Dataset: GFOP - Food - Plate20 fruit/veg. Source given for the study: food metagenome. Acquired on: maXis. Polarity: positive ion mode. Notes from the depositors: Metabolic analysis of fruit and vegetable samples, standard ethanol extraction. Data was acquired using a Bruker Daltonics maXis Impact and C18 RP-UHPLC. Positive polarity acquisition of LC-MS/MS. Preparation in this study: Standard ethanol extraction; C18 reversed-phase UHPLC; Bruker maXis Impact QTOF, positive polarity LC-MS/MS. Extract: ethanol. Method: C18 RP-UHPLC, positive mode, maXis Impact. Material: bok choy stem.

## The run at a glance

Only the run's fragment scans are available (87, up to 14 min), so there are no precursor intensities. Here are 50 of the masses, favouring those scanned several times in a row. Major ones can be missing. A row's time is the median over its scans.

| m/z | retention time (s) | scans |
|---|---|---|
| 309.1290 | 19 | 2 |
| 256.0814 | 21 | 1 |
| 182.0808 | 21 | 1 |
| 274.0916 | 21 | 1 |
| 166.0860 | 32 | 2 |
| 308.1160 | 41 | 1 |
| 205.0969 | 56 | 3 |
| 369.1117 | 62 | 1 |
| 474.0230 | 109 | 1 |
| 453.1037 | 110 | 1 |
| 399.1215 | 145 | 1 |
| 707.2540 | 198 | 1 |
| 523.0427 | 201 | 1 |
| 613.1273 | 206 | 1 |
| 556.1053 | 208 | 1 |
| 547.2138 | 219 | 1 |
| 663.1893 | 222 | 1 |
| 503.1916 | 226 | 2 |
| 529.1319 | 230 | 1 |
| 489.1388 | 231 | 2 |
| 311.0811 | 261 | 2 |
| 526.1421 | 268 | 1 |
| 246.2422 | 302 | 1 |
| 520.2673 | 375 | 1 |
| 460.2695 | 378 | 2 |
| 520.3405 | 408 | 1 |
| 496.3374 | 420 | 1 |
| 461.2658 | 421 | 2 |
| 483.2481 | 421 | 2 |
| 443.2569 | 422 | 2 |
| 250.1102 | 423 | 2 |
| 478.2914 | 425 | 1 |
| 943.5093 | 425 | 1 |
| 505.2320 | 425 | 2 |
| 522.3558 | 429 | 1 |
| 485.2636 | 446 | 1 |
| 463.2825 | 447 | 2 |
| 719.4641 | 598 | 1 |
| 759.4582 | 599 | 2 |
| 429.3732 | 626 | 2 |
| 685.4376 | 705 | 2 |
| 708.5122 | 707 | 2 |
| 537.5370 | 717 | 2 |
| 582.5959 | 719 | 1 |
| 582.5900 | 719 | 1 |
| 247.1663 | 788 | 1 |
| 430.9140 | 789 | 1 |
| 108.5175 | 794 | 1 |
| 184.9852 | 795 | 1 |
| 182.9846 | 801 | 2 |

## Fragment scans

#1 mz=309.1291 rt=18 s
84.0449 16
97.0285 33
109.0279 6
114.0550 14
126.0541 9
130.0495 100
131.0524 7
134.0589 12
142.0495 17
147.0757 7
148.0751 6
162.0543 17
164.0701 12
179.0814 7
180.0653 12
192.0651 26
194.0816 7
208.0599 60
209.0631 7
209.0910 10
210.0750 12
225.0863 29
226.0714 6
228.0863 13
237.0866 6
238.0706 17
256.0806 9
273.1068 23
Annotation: Ion C11H21N2O8+, likely [M+H]+ of C11H20N2O8; structure open. Confidence 0.96.
Candidates for C11H20N2O8 [M+H]+, with the chance of each:
  45% NC(=O)CCC(NCC(=O)C(O)C(O)C(O)CO)C(=O)O
  3% NC(=O)CCC(NC(C=O)C(O)C(O)C(O)CO)C(=O)O (in silico)
  52% something else
Annotated peaks:
  84.0449 C4H6NO+
  97.0285 C5H5O2+
  109.0279 C6H5O2+
  114.0550 C5H8NO2+ loss of C6H13NO6
  126.0541 C6H8NO2+ loss of C5H13NO6
  130.0495 C5H8NO3+ loss of C6H13NO5
  134.0589 C8H8NO+
  142.0495 C6H8NO3+ loss of C5H13NO5
  147.0757 C5H11N2O3+ loss of C6H10O5
  148.0751 C9H10NO+
  162.0543 C9H8NO2+
  164.0701 C9H10NO2+
  179.0814 C9H11N2O2+
  180.0653 C9H10NO3+
  192.0651 C10H10NO3+
  194.0816 C10H12NO3+
  208.0599 C10H10NO4+
  209.0910 C10H13N2O3+
  210.0750 C10H12NO4+
  225.0863 C10H13N2O4+
  226.0714 C10H12NO5+
  228.0863 C10H14NO5+
  237.0866 C11H13N2O4+
  238.0706 C11H12NO5+
  256.0806 C11H14NO6+ loss of 2 H2O + NH3
  273.1068 C11H17N2O6+ loss of 2 H2O

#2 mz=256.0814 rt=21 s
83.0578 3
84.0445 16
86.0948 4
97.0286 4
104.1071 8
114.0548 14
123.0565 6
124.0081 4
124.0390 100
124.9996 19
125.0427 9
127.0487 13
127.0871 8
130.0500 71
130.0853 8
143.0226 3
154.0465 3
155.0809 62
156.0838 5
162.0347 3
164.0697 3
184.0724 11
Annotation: [M+H]+ of C11H13NO6; best candidate, uncertain: ribosylnicotinic acid, O=C([O-])c1ccc[n+](C2OC(CO)C(O)C2O)c1. Confidence 0.69.
Candidates for C11H13NO6 [M+H]+, with the chance of each:
  69% ribosylnicotinic acid, O=C([O-])c1ccc[n+](C2OC(CO)C(O)C2O)c1
  31% something else
Annotated peaks:
  84.0445 C4H6NO+ loss of C7H8O5
  97.0286 C5H5O2+ loss of C6H9NO4
  114.0548 C5H8NO2+ loss of C6H6O4
  124.0390 C6H6NO2+ loss of C5H8O4
  130.0500 C5H8NO3+ loss of C6H6O3

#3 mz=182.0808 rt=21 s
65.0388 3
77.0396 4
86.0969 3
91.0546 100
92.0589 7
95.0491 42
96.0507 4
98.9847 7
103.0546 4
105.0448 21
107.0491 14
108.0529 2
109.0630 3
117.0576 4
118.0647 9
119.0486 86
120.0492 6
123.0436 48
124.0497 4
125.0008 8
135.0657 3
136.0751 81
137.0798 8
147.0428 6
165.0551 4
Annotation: Tyrosine, C9H11NO3, [M+H]+, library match (level 2). SMILES NC(Cc1ccc(O)cc1)C(=O)O.
Annotated peaks:
  65.0388 C5H5+ loss of C4H7NO3
  77.0396 C6H5+ phenyl
  91.0546 C7H7+ benzyl/tropylium
  95.0491 C6H7O+ (*c1ccc(O)cc1)
  103.0546 C8H7+ loss of CH5NO3
  107.0491 C7H7O+ hydroxybenzyl
  118.0647 C8H8N+ loss of CH2O2 + H2O
  119.0486 C8H7O+ loss of CH5NO2
  123.0436 C7H7O2+ loss of C2H5NO
  136.0751 C8H10NO+ tyrosine immonium
  147.0428 C9H7O2+ loss of H2O + NH3
  165.0551 C9H9O3+ loss of NH3

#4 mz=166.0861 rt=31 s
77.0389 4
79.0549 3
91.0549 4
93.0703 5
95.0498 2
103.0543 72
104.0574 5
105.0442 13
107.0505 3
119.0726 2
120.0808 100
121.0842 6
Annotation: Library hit: Phenylalanine; C9H11NO2; [M+H]+; NC(Cc1ccccc1)C(=O)O. (Organic acids and derivatives / Carboxylic acids and derivatives).
Annotated peaks:
  79.0549 C6H7+ (*c1ccccc1)
  91.0549 C7H7+ benzyl/tropylium
  93.0703 C7H9+ (*Cc1ccccc1)
  95.0498 C6H7O+ loss of C3H5NO
  103.0543 C8H7+ loss of CH5NO2
  120.0808 C8H10N+ phenylalanine immonium

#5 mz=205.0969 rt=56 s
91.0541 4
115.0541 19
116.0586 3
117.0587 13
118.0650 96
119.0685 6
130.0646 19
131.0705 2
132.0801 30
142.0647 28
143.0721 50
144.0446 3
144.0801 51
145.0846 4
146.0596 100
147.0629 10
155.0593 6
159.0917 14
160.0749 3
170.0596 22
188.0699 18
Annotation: [M+H]+, C11H12N2O2, c1cccc2c(CC(N)C(=O)O)c[nH]c12, Tryptophan [level 2].
Annotated peaks:
  91.0541 C7H7+ loss of C4H6N2O2
  115.0541 C9H7+ loss of C2H6N2O2
  118.0650 C8H8N+ (*c1c[nH]c2ccccc12)
  130.0646 C9H8N+ indolylmethyl (quinolinium)
  132.0801 C9H10N+ (*Cc1c[nH]c2ccccc12)
  142.0647 C10H8N+ loss of CH5NO2
  143.0721 C10H9N+•
  144.0801 C10H10N+ loss of CH3NO2
  146.0596 C9H8NO+ loss of C2H5NO
  159.0917 C10H11N2+ tryptophan immonium
  170.0596 C11H8NO+ loss of H2O + NH3
  188.0699 C11H10NO2+ loss of NH3

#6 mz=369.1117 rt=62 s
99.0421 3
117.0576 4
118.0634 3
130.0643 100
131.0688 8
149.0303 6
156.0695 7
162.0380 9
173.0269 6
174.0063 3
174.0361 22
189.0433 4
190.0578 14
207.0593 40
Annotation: Likely 3-Indolylmethyldesulfoglucosinolate, OCC1OC(SC(Cc2c[nH]c3ccccc23)=NO)C(O)C(O)C1O (C16H20N2O6S, [M+H]+). Confidence 0.76.
Candidates for C16H20N2O6S [M+H]+, with the chance of each:
  76% 3-Indolylmethyldesulfoglucosinolate, OCC1OC(SC(Cc2c[nH]c3ccccc23)=NO)C(O)C(O)C1O
  24% something else
Annotated peaks:
  130.0643 C9H8N+ indolylmethyl (quinolinium)
  162.0380 C9H8NS+
  173.0269 C7H9O3S+ loss of C9H12N2O3
  174.0361 C10H8NS+ loss of C6H13NO6
  207.0593 C10H11N2OS+ (*SC(Cc1c[nH]c2ccccc12)=NO)

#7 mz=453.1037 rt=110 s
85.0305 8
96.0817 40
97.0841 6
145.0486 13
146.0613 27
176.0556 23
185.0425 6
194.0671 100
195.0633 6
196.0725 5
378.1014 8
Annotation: [M+NH4]+ of C13H25NO9S3; best candidate, uncertain: 5-Methylthio-n-pentyl glucosinolate, CSCCCCCC(=NOS(=O)(=O)O)SC1OC(CO)C(O)C(O)C1O. Confidence 0.63. Likely class: Organooxygen compounds.
Candidates for C13H25NO9S3 [M+NH4]+, with the chance of each:
  63% 5-Methylthio-n-pentyl glucosinolate, CSCCCCCC(=NOS(=O)(=O)O)SC1OC(CO)C(O)C(O)C1O
  37% something else
Annotated peaks:
  96.0817 C6H10N+
  145.0486 C6H9O4+
  185.0425 C12H9S+
  194.0671 C7H16NOS2+

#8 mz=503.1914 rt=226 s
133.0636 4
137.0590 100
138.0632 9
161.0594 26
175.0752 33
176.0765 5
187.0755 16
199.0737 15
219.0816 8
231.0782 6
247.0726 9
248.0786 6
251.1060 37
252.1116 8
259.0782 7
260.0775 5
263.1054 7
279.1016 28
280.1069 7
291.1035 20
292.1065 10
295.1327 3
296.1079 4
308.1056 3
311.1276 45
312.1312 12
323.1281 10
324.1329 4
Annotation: Dehydrodiconiferyl alcohol 4-O-beta-D-glucopyranoside, C26H32O11, [M+H-H2O]+, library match (level 2). SMILES C1(O)C(CO)OC(Oc2ccc(C3Oc4c(OC)cc(C=CCO)cc4C3CO)cc2OC)C(O)C1O Isomers are not excluded.
Annotated peaks:
  133.0636 C9H9O+
  137.0590 C8H9O2+
  161.0594 C10H9O2+
  175.0752 C11H11O2+
  187.0755 C12H11O2+
  199.0737 C13H11O2+
  219.0816 C16H11O+
  251.1060 C17H15O2+
  263.1054 C18H15O2+
  279.1016 C18H15O3+
  295.1327 C19H19O3+
  311.1276 C19H19O4+ loss of C7H12O6
  323.1281 C20H19O4+ loss of C6H12O6

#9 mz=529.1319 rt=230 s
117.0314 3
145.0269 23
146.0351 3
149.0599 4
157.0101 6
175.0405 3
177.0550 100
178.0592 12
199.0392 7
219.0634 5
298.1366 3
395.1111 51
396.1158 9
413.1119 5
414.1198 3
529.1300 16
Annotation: Tentatively Feruloylmalate(4-O-8)Coniferyl alcohol-2, COc1cc(C(O)C(CO)Oc2ccc(C=CC(=O)OC(CC(=O)O)C(=O)O)cc2OC)ccc1O or a related isomer (C24H26O12, [M+Na]+). Confidence 0.51. Likely class: Cinnamic acids and derivatives.
Annotated peaks:
  145.0269 C7H6NaO2+
  157.0101 C4H6NaO5+
  177.0550 C10H9O3+
  199.0392 C12H7O3+
  529.1300 C24H26NaO12+ (precursor)

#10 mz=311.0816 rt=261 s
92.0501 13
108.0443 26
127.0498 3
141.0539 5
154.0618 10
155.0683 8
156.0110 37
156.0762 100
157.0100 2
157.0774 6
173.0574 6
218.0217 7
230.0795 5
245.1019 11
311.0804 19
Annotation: Likely Sulfadimethoxine, COc1cc(NS(=O)(=O)c2ccc(N)cc2)nc(OC)n1 (C12H14N4O4S, [M+H]+). Confidence 0.79. Likely class: Benzene and substituted derivatives.
Candidates for C12H14N4O4S [M+H]+, with the chance of each:
  79% Sulfadimethoxine, COc1cc(NS(=O)(=O)c2ccc(N)cc2)nc(OC)n1
  9% sulphamoprine, COc1cc(OC)nc(NS(=O)(=O)c2ccc(N)cc2)n1
  5% Sulfadoxine, COc1ncnc(NS(=O)(=O)c2ccc(N)cc2)c1OC
  7% something else
Annotated peaks:
  92.0501 C6H6N+ (*c1ccc(N)cc1)
  108.0443 C6H6NO+
  141.0539 C7H9O3+ loss of C5H6N4OS
  154.0618 C6H8N3O2+ (*Nc1cc(OC)nc(OC)n1)
  156.0110 C6H6NO2S+ (*S(=O)(=O)c1ccc(N)cc1)
  156.0762 C6H10N3O2+ (*Nc1cc(OC)nc(OC)n1)
  218.0217 C6H8N3O4S+ (*S(=O)(=O)Nc1cc(OC)nc(OC)n1)
  245.1019 C12H13N4O2+ loss of H2O2S
  311.0804 C12H15N4O4S+ (precursor)

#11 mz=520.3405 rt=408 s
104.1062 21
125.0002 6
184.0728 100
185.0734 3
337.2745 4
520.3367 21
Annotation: LPC 18:2, C26H50NO7P, [M+H]+; lysophosphatidylcholine by its class-specific fragments.
Annotated peaks:
  104.1062 C5H14NO+
  125.0002 C2H6O4P+
  184.0728 C5H15NO4P+
  337.2745 C21H37O3+ loss of C5H14NO4P
  520.3367 C26H51NO7P+ (precursor)

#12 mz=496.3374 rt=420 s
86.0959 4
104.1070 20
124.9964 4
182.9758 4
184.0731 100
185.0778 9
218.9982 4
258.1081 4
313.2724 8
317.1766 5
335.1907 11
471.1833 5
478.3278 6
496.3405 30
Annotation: Fragments are those of a lysophosphatidylcholine. Mass fits LPC 16:0, C24H50NO7P, as [M+H]+.
Annotated peaks:
  104.1070 C5H14NO+
  184.0731 C5H15NO4P+
  258.1081 C8H21NO6P+
  313.2724 C19H37O3+ loss of C5H14NO4P
  478.3278 C24H49NO6P+ loss of H2O
  496.3405 C24H51NO7P+ (precursor)

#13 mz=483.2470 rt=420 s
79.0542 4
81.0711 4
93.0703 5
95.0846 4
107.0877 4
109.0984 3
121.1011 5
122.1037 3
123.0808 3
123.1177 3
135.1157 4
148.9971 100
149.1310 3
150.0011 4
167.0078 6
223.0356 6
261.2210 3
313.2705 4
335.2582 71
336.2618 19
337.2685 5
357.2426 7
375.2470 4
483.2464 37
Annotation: Ion C23H41NaO7P+, likely [M+Na]+ of C23H41O7P; structure open. Confidence 0.99. Likely class: Glycerophospholipids.
Candidates for C23H41O7P [M+Na]+, with the chance of each:
  43% CCC=CCC=CCC=CCCCCCCCC(=O)OCC(O)COP(=O)(O)OCC
  3% CCC=CCC=CCC=CCCCCCCCC(=O)OC(CO)COP(=O)(O)OCC (in silico)
  54% something else
Annotated peaks:
  93.0703 C7H9+
  95.0846 C7H11+
  121.1011 C9H13+
  148.9971 C2H7NaO4P+
  167.0078 C2H9NaO5P+
  335.2582 C21H35O3+ loss of C2H6NaO4P
  337.2685 C19H38NaO3+ loss of C4H3O4P
  483.2464 C23H41NaO7P+ (precursor)

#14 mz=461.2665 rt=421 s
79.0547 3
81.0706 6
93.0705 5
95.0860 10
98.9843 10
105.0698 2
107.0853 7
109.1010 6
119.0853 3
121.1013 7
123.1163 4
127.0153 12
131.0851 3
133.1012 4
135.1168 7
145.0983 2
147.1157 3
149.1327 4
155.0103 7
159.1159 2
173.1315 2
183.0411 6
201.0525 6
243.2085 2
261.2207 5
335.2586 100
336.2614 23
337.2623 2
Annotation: Appears at about the same time as scan 13, and the two masses fit one molecule, C23H41O7P, as [M+Na]+ there and [M+H]+ here. The ion is then C23H42O7P+.
Candidates for C23H41O7P [M+H]+, with the chance of each:
  44% CCC=CCC=CCC=CCCCCCCCC(=O)OCC(O)COP(=O)(O)OCC
  4% CCC=CCC=CCC=CCCCCCCCC(=O)OC(CO)COP(=O)(O)OCC (in silico)
  52% something else
Annotated peaks:
  81.0706 C6H9+
  93.0705 C7H9+
  95.0860 C7H11+
  98.9843 H4O4P+
  107.0853 C8H11+
  109.1010 C8H13+
  121.1013 C9H13+
  127.0153 C2H8O4P+
  135.1168 C10H15+
  149.1327 C11H17+
  155.0103 C3H8O5P+
  183.0411 C5H12O5P+
  201.0525 C5H14O6P+
  261.2207 C18H29O+
  335.2586 C21H35O3+ loss of C2H7O4P

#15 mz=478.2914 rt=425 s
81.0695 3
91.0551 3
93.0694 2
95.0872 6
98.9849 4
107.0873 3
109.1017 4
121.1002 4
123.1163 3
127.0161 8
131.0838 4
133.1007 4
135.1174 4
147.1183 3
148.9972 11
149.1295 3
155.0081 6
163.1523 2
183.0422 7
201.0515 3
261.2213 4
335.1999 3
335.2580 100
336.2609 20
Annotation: Comes out with scan 13, and together they fit one molecule, C23H41O7P, as [M+Na]+ there and [M+NH4]+ here. Tentatively CCC=CCC=CCC=CCCCCCCCC(=O)OCC(O)COP(=O)(O)OCC or a related isomer (C23H41O7P, [M+NH4]+). Confidence 0.57.
Annotated peaks:
  109.1017 C8H13+
  127.0161 C2H8O4P+
  135.1174 C10H15+
  183.0422 C5H12O5P+
  261.2213 C18H29O+
  335.2580 C21H35O3+

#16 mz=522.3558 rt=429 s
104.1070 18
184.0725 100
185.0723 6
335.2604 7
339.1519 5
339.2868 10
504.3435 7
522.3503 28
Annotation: LPC 18:1, C26H52NO7P, [M+H]+; lysophosphatidylcholine by its class-specific fragments.
Annotated peaks:
  104.1070 C5H14NO+
  184.0725 C5H15NO4P+
  339.2868 C21H39O3+ loss of C5H14NO4P
  504.3435 C26H51NO6P+ loss of H2O
  522.3503 C26H53NO7P+ (precursor)

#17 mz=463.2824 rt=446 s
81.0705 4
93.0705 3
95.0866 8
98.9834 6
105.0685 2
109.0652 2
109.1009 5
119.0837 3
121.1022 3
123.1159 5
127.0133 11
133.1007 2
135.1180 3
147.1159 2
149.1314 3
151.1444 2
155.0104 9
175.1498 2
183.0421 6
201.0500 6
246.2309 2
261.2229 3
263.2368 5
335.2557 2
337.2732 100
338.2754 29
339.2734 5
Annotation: Tentatively CCCCCC=CCC=CCCCCCCCC(=O)OCC(O)COP(=O)(O)OCC or a related isomer (C23H43O7P, [M+H]+). Confidence 0.53. Likely class: Glycerophospholipids.
Candidates for C23H43O7P [M+H]+, with the chance of each:
  41% CCCCCC=CCC=CCCCCCCCC(=O)OCC(O)COP(=O)(O)OCC
  5% CCCCCC=CCC=CCCCCCCCC(=O)OC(CO)COP(=O)(O)OCC (in silico)
  54% something else
Annotated peaks:
  95.0866 C7H11+
  98.9834 H4O4P+
  109.1009 C8H13+
  123.1159 C9H15+
  155.0104 C3H8O5P+
  183.0421 C5H12O5P+
  263.2368 C18H31O+
  337.2732 C21H37O3+ loss of C2H7O4P

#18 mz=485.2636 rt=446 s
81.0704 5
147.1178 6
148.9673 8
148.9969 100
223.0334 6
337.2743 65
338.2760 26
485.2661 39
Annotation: Comes out with scan 17, and together they fit one molecule, C23H43O7P, as [M+H]+ there and [M+Na]+ here. Tentatively CCCCCC=CCC=CCCCCCCCC(=O)OCC(O)COP(=O)(O)OCC or a related isomer (C23H43O7P, [M+Na]+). Confidence 0.52. Likely class: Glycerophospholipids.
Candidates for C23H43O7P [M+Na]+, with the chance of each:
  35% CCCCCC=CCC=CCCCCCCCC(=O)OCC(O)COP(=O)(O)OCC
  7% CCCCCC=CCC=CCCCCCCCC(=O)OCC(O)COP(=O)(OC)OC (in silico)
  58% something else
Annotated peaks:
  81.0704 C6H9+
  147.1178 C11H15+
  148.9969 C2H7NaO4P+
  223.0334 C5H13NaO6P+
  337.2743 C21H37O3+ loss of C2H6NaO4P
  485.2661 C23H43NaO7P+ (precursor)

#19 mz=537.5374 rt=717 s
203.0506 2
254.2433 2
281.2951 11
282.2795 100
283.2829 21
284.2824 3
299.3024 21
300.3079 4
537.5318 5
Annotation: Tentatively N-[2-(hexadecanoylamino)ethyl]hexadecanamide, CCCCCCCCCCCCCCCC(=O)NCCNC(=O)CCCCCCCCCCCCCCC or a related isomer (C34H68N2O2, [M+H]+). Confidence 0.68. Likely class: Fatty Acyls.
Annotated peaks:
  281.2951 C18H37N2+
  282.2795 C18H36NO+
  537.5318 C34H69N2O2+ (precursor)

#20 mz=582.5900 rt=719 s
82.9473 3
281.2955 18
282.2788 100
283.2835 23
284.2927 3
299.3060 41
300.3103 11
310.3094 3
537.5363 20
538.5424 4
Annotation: [M+NH4]+ of C36H72N2O2; probably N-[2-(hexadecanoylamino)ethyl]octadecanamide, CCCCCCCCCCCCCCCCCC(=O)NCCNC(=O)CCCCCCCCCCCCCCC or a near isomer. Confidence 0.71.
Annotated peaks:
  281.2955 C18H37N2+
  282.2788 C18H36NO+
  299.3060 C18H39N2O+
  537.5363 C34H69N2O2+ loss of C2H7N

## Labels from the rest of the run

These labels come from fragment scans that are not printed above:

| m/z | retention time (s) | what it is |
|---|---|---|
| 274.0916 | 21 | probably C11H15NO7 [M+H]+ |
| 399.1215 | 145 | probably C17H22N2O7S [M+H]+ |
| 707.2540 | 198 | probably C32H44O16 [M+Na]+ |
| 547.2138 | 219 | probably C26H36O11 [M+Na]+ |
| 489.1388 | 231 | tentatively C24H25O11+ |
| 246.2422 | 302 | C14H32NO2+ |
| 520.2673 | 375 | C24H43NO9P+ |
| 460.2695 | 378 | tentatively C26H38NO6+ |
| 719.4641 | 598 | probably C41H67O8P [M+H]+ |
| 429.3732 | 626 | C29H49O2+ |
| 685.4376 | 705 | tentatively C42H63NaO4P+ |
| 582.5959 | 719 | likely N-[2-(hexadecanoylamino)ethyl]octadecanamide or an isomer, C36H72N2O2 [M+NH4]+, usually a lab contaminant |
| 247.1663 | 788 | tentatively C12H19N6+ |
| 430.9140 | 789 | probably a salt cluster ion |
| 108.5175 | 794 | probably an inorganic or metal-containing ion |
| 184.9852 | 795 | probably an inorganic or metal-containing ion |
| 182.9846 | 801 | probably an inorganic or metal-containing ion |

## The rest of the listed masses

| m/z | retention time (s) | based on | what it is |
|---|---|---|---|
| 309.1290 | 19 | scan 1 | probably C11H20N2O8 [M+H]+ |
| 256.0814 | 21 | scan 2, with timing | tentatively ribosylnicotinic acid, C11H13NO6 [M+H]+, though it may just be [M+H-H2O]+ of the molecule that gives 274.0916 (C11H15NO7) |
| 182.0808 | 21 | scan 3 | putatively Tyrosine, C9H11NO3 [M+H]+ |
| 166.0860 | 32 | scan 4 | putatively Phenylalanine, C9H11NO2 [M+H]+ |
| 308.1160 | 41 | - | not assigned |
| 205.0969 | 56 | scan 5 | putatively Tryptophan, C11H12N2O2 [M+H]+ |
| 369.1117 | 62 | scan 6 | likely 3-Indolylmethyldesulfoglucosinolate, C16H20N2O6S [M+H]+ |
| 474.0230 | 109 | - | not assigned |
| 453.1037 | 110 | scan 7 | tentatively 5-Methylthio-n-pentyl glucosinolate, C13H25NO9S3 [M+NH4]+ |
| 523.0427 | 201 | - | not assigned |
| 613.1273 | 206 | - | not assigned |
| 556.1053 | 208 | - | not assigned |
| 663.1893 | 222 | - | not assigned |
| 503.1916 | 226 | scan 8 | putatively Dehydrodiconiferyl alcohol 4-O-beta-D-glucopyranoside or an isomer, C26H32O11 [M+H-H2O]+ |
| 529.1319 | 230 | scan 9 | tentatively Feruloylmalate(4-O-8)Coniferyl alcohol-2 or an isomer, C24H26O12 [M+Na]+ |
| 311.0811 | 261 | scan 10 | likely Sulfadimethoxine, C12H14N4O4S [M+H]+, often an added standard |
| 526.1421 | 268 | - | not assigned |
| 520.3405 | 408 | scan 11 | LPC 18:2, C26H50NO7P [M+H]+ |
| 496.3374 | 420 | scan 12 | LPC 16:0, C24H50NO7P [M+H]+ |
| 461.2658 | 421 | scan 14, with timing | probably [M+H]+ of the molecule that gives 478.2914 (tentatively CCC=CCC=CCC=CCCCCCCCC(=O)OCC(O)COP(=O)(O)OCC or an isomer) |
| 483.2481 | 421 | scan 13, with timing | probably [M+Na]+ of the molecule that gives 478.2914 (tentatively CCC=CCC=CCC=CCCCCCCCC(=O)OCC(O)COP(=O)(O)OCC or an isomer) |
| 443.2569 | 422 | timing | probably [M+H-H2O]+ of the molecule that gives 478.2914 (tentatively CCC=CCC=CCC=CCCCCCCCC(=O)OCC(O)COP(=O)(O)OCC or an isomer) |
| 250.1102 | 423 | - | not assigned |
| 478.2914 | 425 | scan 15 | tentatively CCC=CCC=CCC=CCCCCCCCC(=O)OCC(O)COP(=O)(O)OCC or an isomer, C23H41O7P [M+NH4]+ |
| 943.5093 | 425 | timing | probably [2M+Na]+ of the molecule that gives 478.2914 (tentatively CCC=CCC=CCC=CCCCCCCCC(=O)OCC(O)COP(=O)(O)OCC or an isomer) |
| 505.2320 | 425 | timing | probably [M+2Na-H]+ of the molecule that gives 478.2914 (tentatively CCC=CCC=CCC=CCCCCCCCC(=O)OCC(O)COP(=O)(O)OCC or an isomer) |
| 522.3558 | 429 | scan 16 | LPC 18:1, C26H52NO7P [M+H]+ |
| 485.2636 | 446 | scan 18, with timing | probably [M+Na]+ of the molecule that gives 463.2825 (tentatively CCCCCC=CCC=CCCCCCCCC(=O)OCC(O)COP(=O)(O)OCC or an isomer) |
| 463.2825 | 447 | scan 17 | tentatively CCCCCC=CCC=CCCCCCCCC(=O)OCC(O)COP(=O)(O)OCC or an isomer, C23H43O7P [M+H]+ |
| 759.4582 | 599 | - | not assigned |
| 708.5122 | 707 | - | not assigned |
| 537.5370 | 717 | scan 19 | tentatively N-[2-(hexadecanoylamino)ethyl]hexadecanamide or an isomer, C34H68N2O2 [M+H]+, usually a lab contaminant |
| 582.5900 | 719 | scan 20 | likely N-[2-(hexadecanoylamino)ethyl]octadecanamide or an isomer, C36H72N2O2 [M+NH4]+, usually a lab contaminant |

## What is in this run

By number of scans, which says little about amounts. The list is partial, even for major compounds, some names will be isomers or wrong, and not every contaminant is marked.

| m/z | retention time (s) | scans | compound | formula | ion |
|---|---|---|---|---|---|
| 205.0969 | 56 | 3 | putatively Tryptophan | C11H12N2O2 | [M+H]+ |
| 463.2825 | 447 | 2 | tentatively CCCCCC=CCC=CCCCCCCCC(=O)OCC(O)COP(=O)(O)OCC or an isomer | C23H43O7P | [M+H]+ |
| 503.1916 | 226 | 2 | putatively Dehydrodiconiferyl alcohol 4-O-beta-D-glucopyranoside or an isomer | C26H32O11 | [M+H-H2O]+ |
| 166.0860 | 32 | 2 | putatively Phenylalanine | C9H11NO2 | [M+H]+ |
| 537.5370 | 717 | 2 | tentatively N-[2-(hexadecanoylamino)ethyl]hexadecanamide or an isomer, usually a lab contaminant | C34H68N2O2 | [M+H]+ |
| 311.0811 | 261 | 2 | likely Sulfadimethoxine, often an added standard | C12H14N4O4S | [M+H]+ |
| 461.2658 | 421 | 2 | tentatively CCC=CCC=CCC=CCCCCCCCC(=O)OCC(O)COP(=O)(O)OCC or an isomer | C23H41O7P | probably [M+H]+ |
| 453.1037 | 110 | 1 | tentatively 5-Methylthio-n-pentyl glucosinolate | C13H25NO9S3 | [M+NH4]+ |
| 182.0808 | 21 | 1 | putatively Tyrosine | C9H11NO3 | [M+H]+ |
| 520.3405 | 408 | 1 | LPC 18:2 | C26H50NO7P | [M+H]+ |
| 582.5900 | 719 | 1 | likely N-[2-(hexadecanoylamino)ethyl]octadecanamide or an isomer, usually a lab contaminant | C36H72N2O2 | [M+NH4]+ |
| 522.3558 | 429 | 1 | LPC 18:1 | C26H52NO7P | [M+H]+ |
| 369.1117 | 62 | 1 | likely 3-Indolylmethyldesulfoglucosinolate | C16H20N2O6S | [M+H]+ |
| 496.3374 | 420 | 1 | LPC 16:0 | C24H50NO7P | [M+H]+ |
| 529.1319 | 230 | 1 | tentatively Feruloylmalate(4-O-8)Coniferyl alcohol-2 or an isomer | C24H26O12 | [M+Na]+ |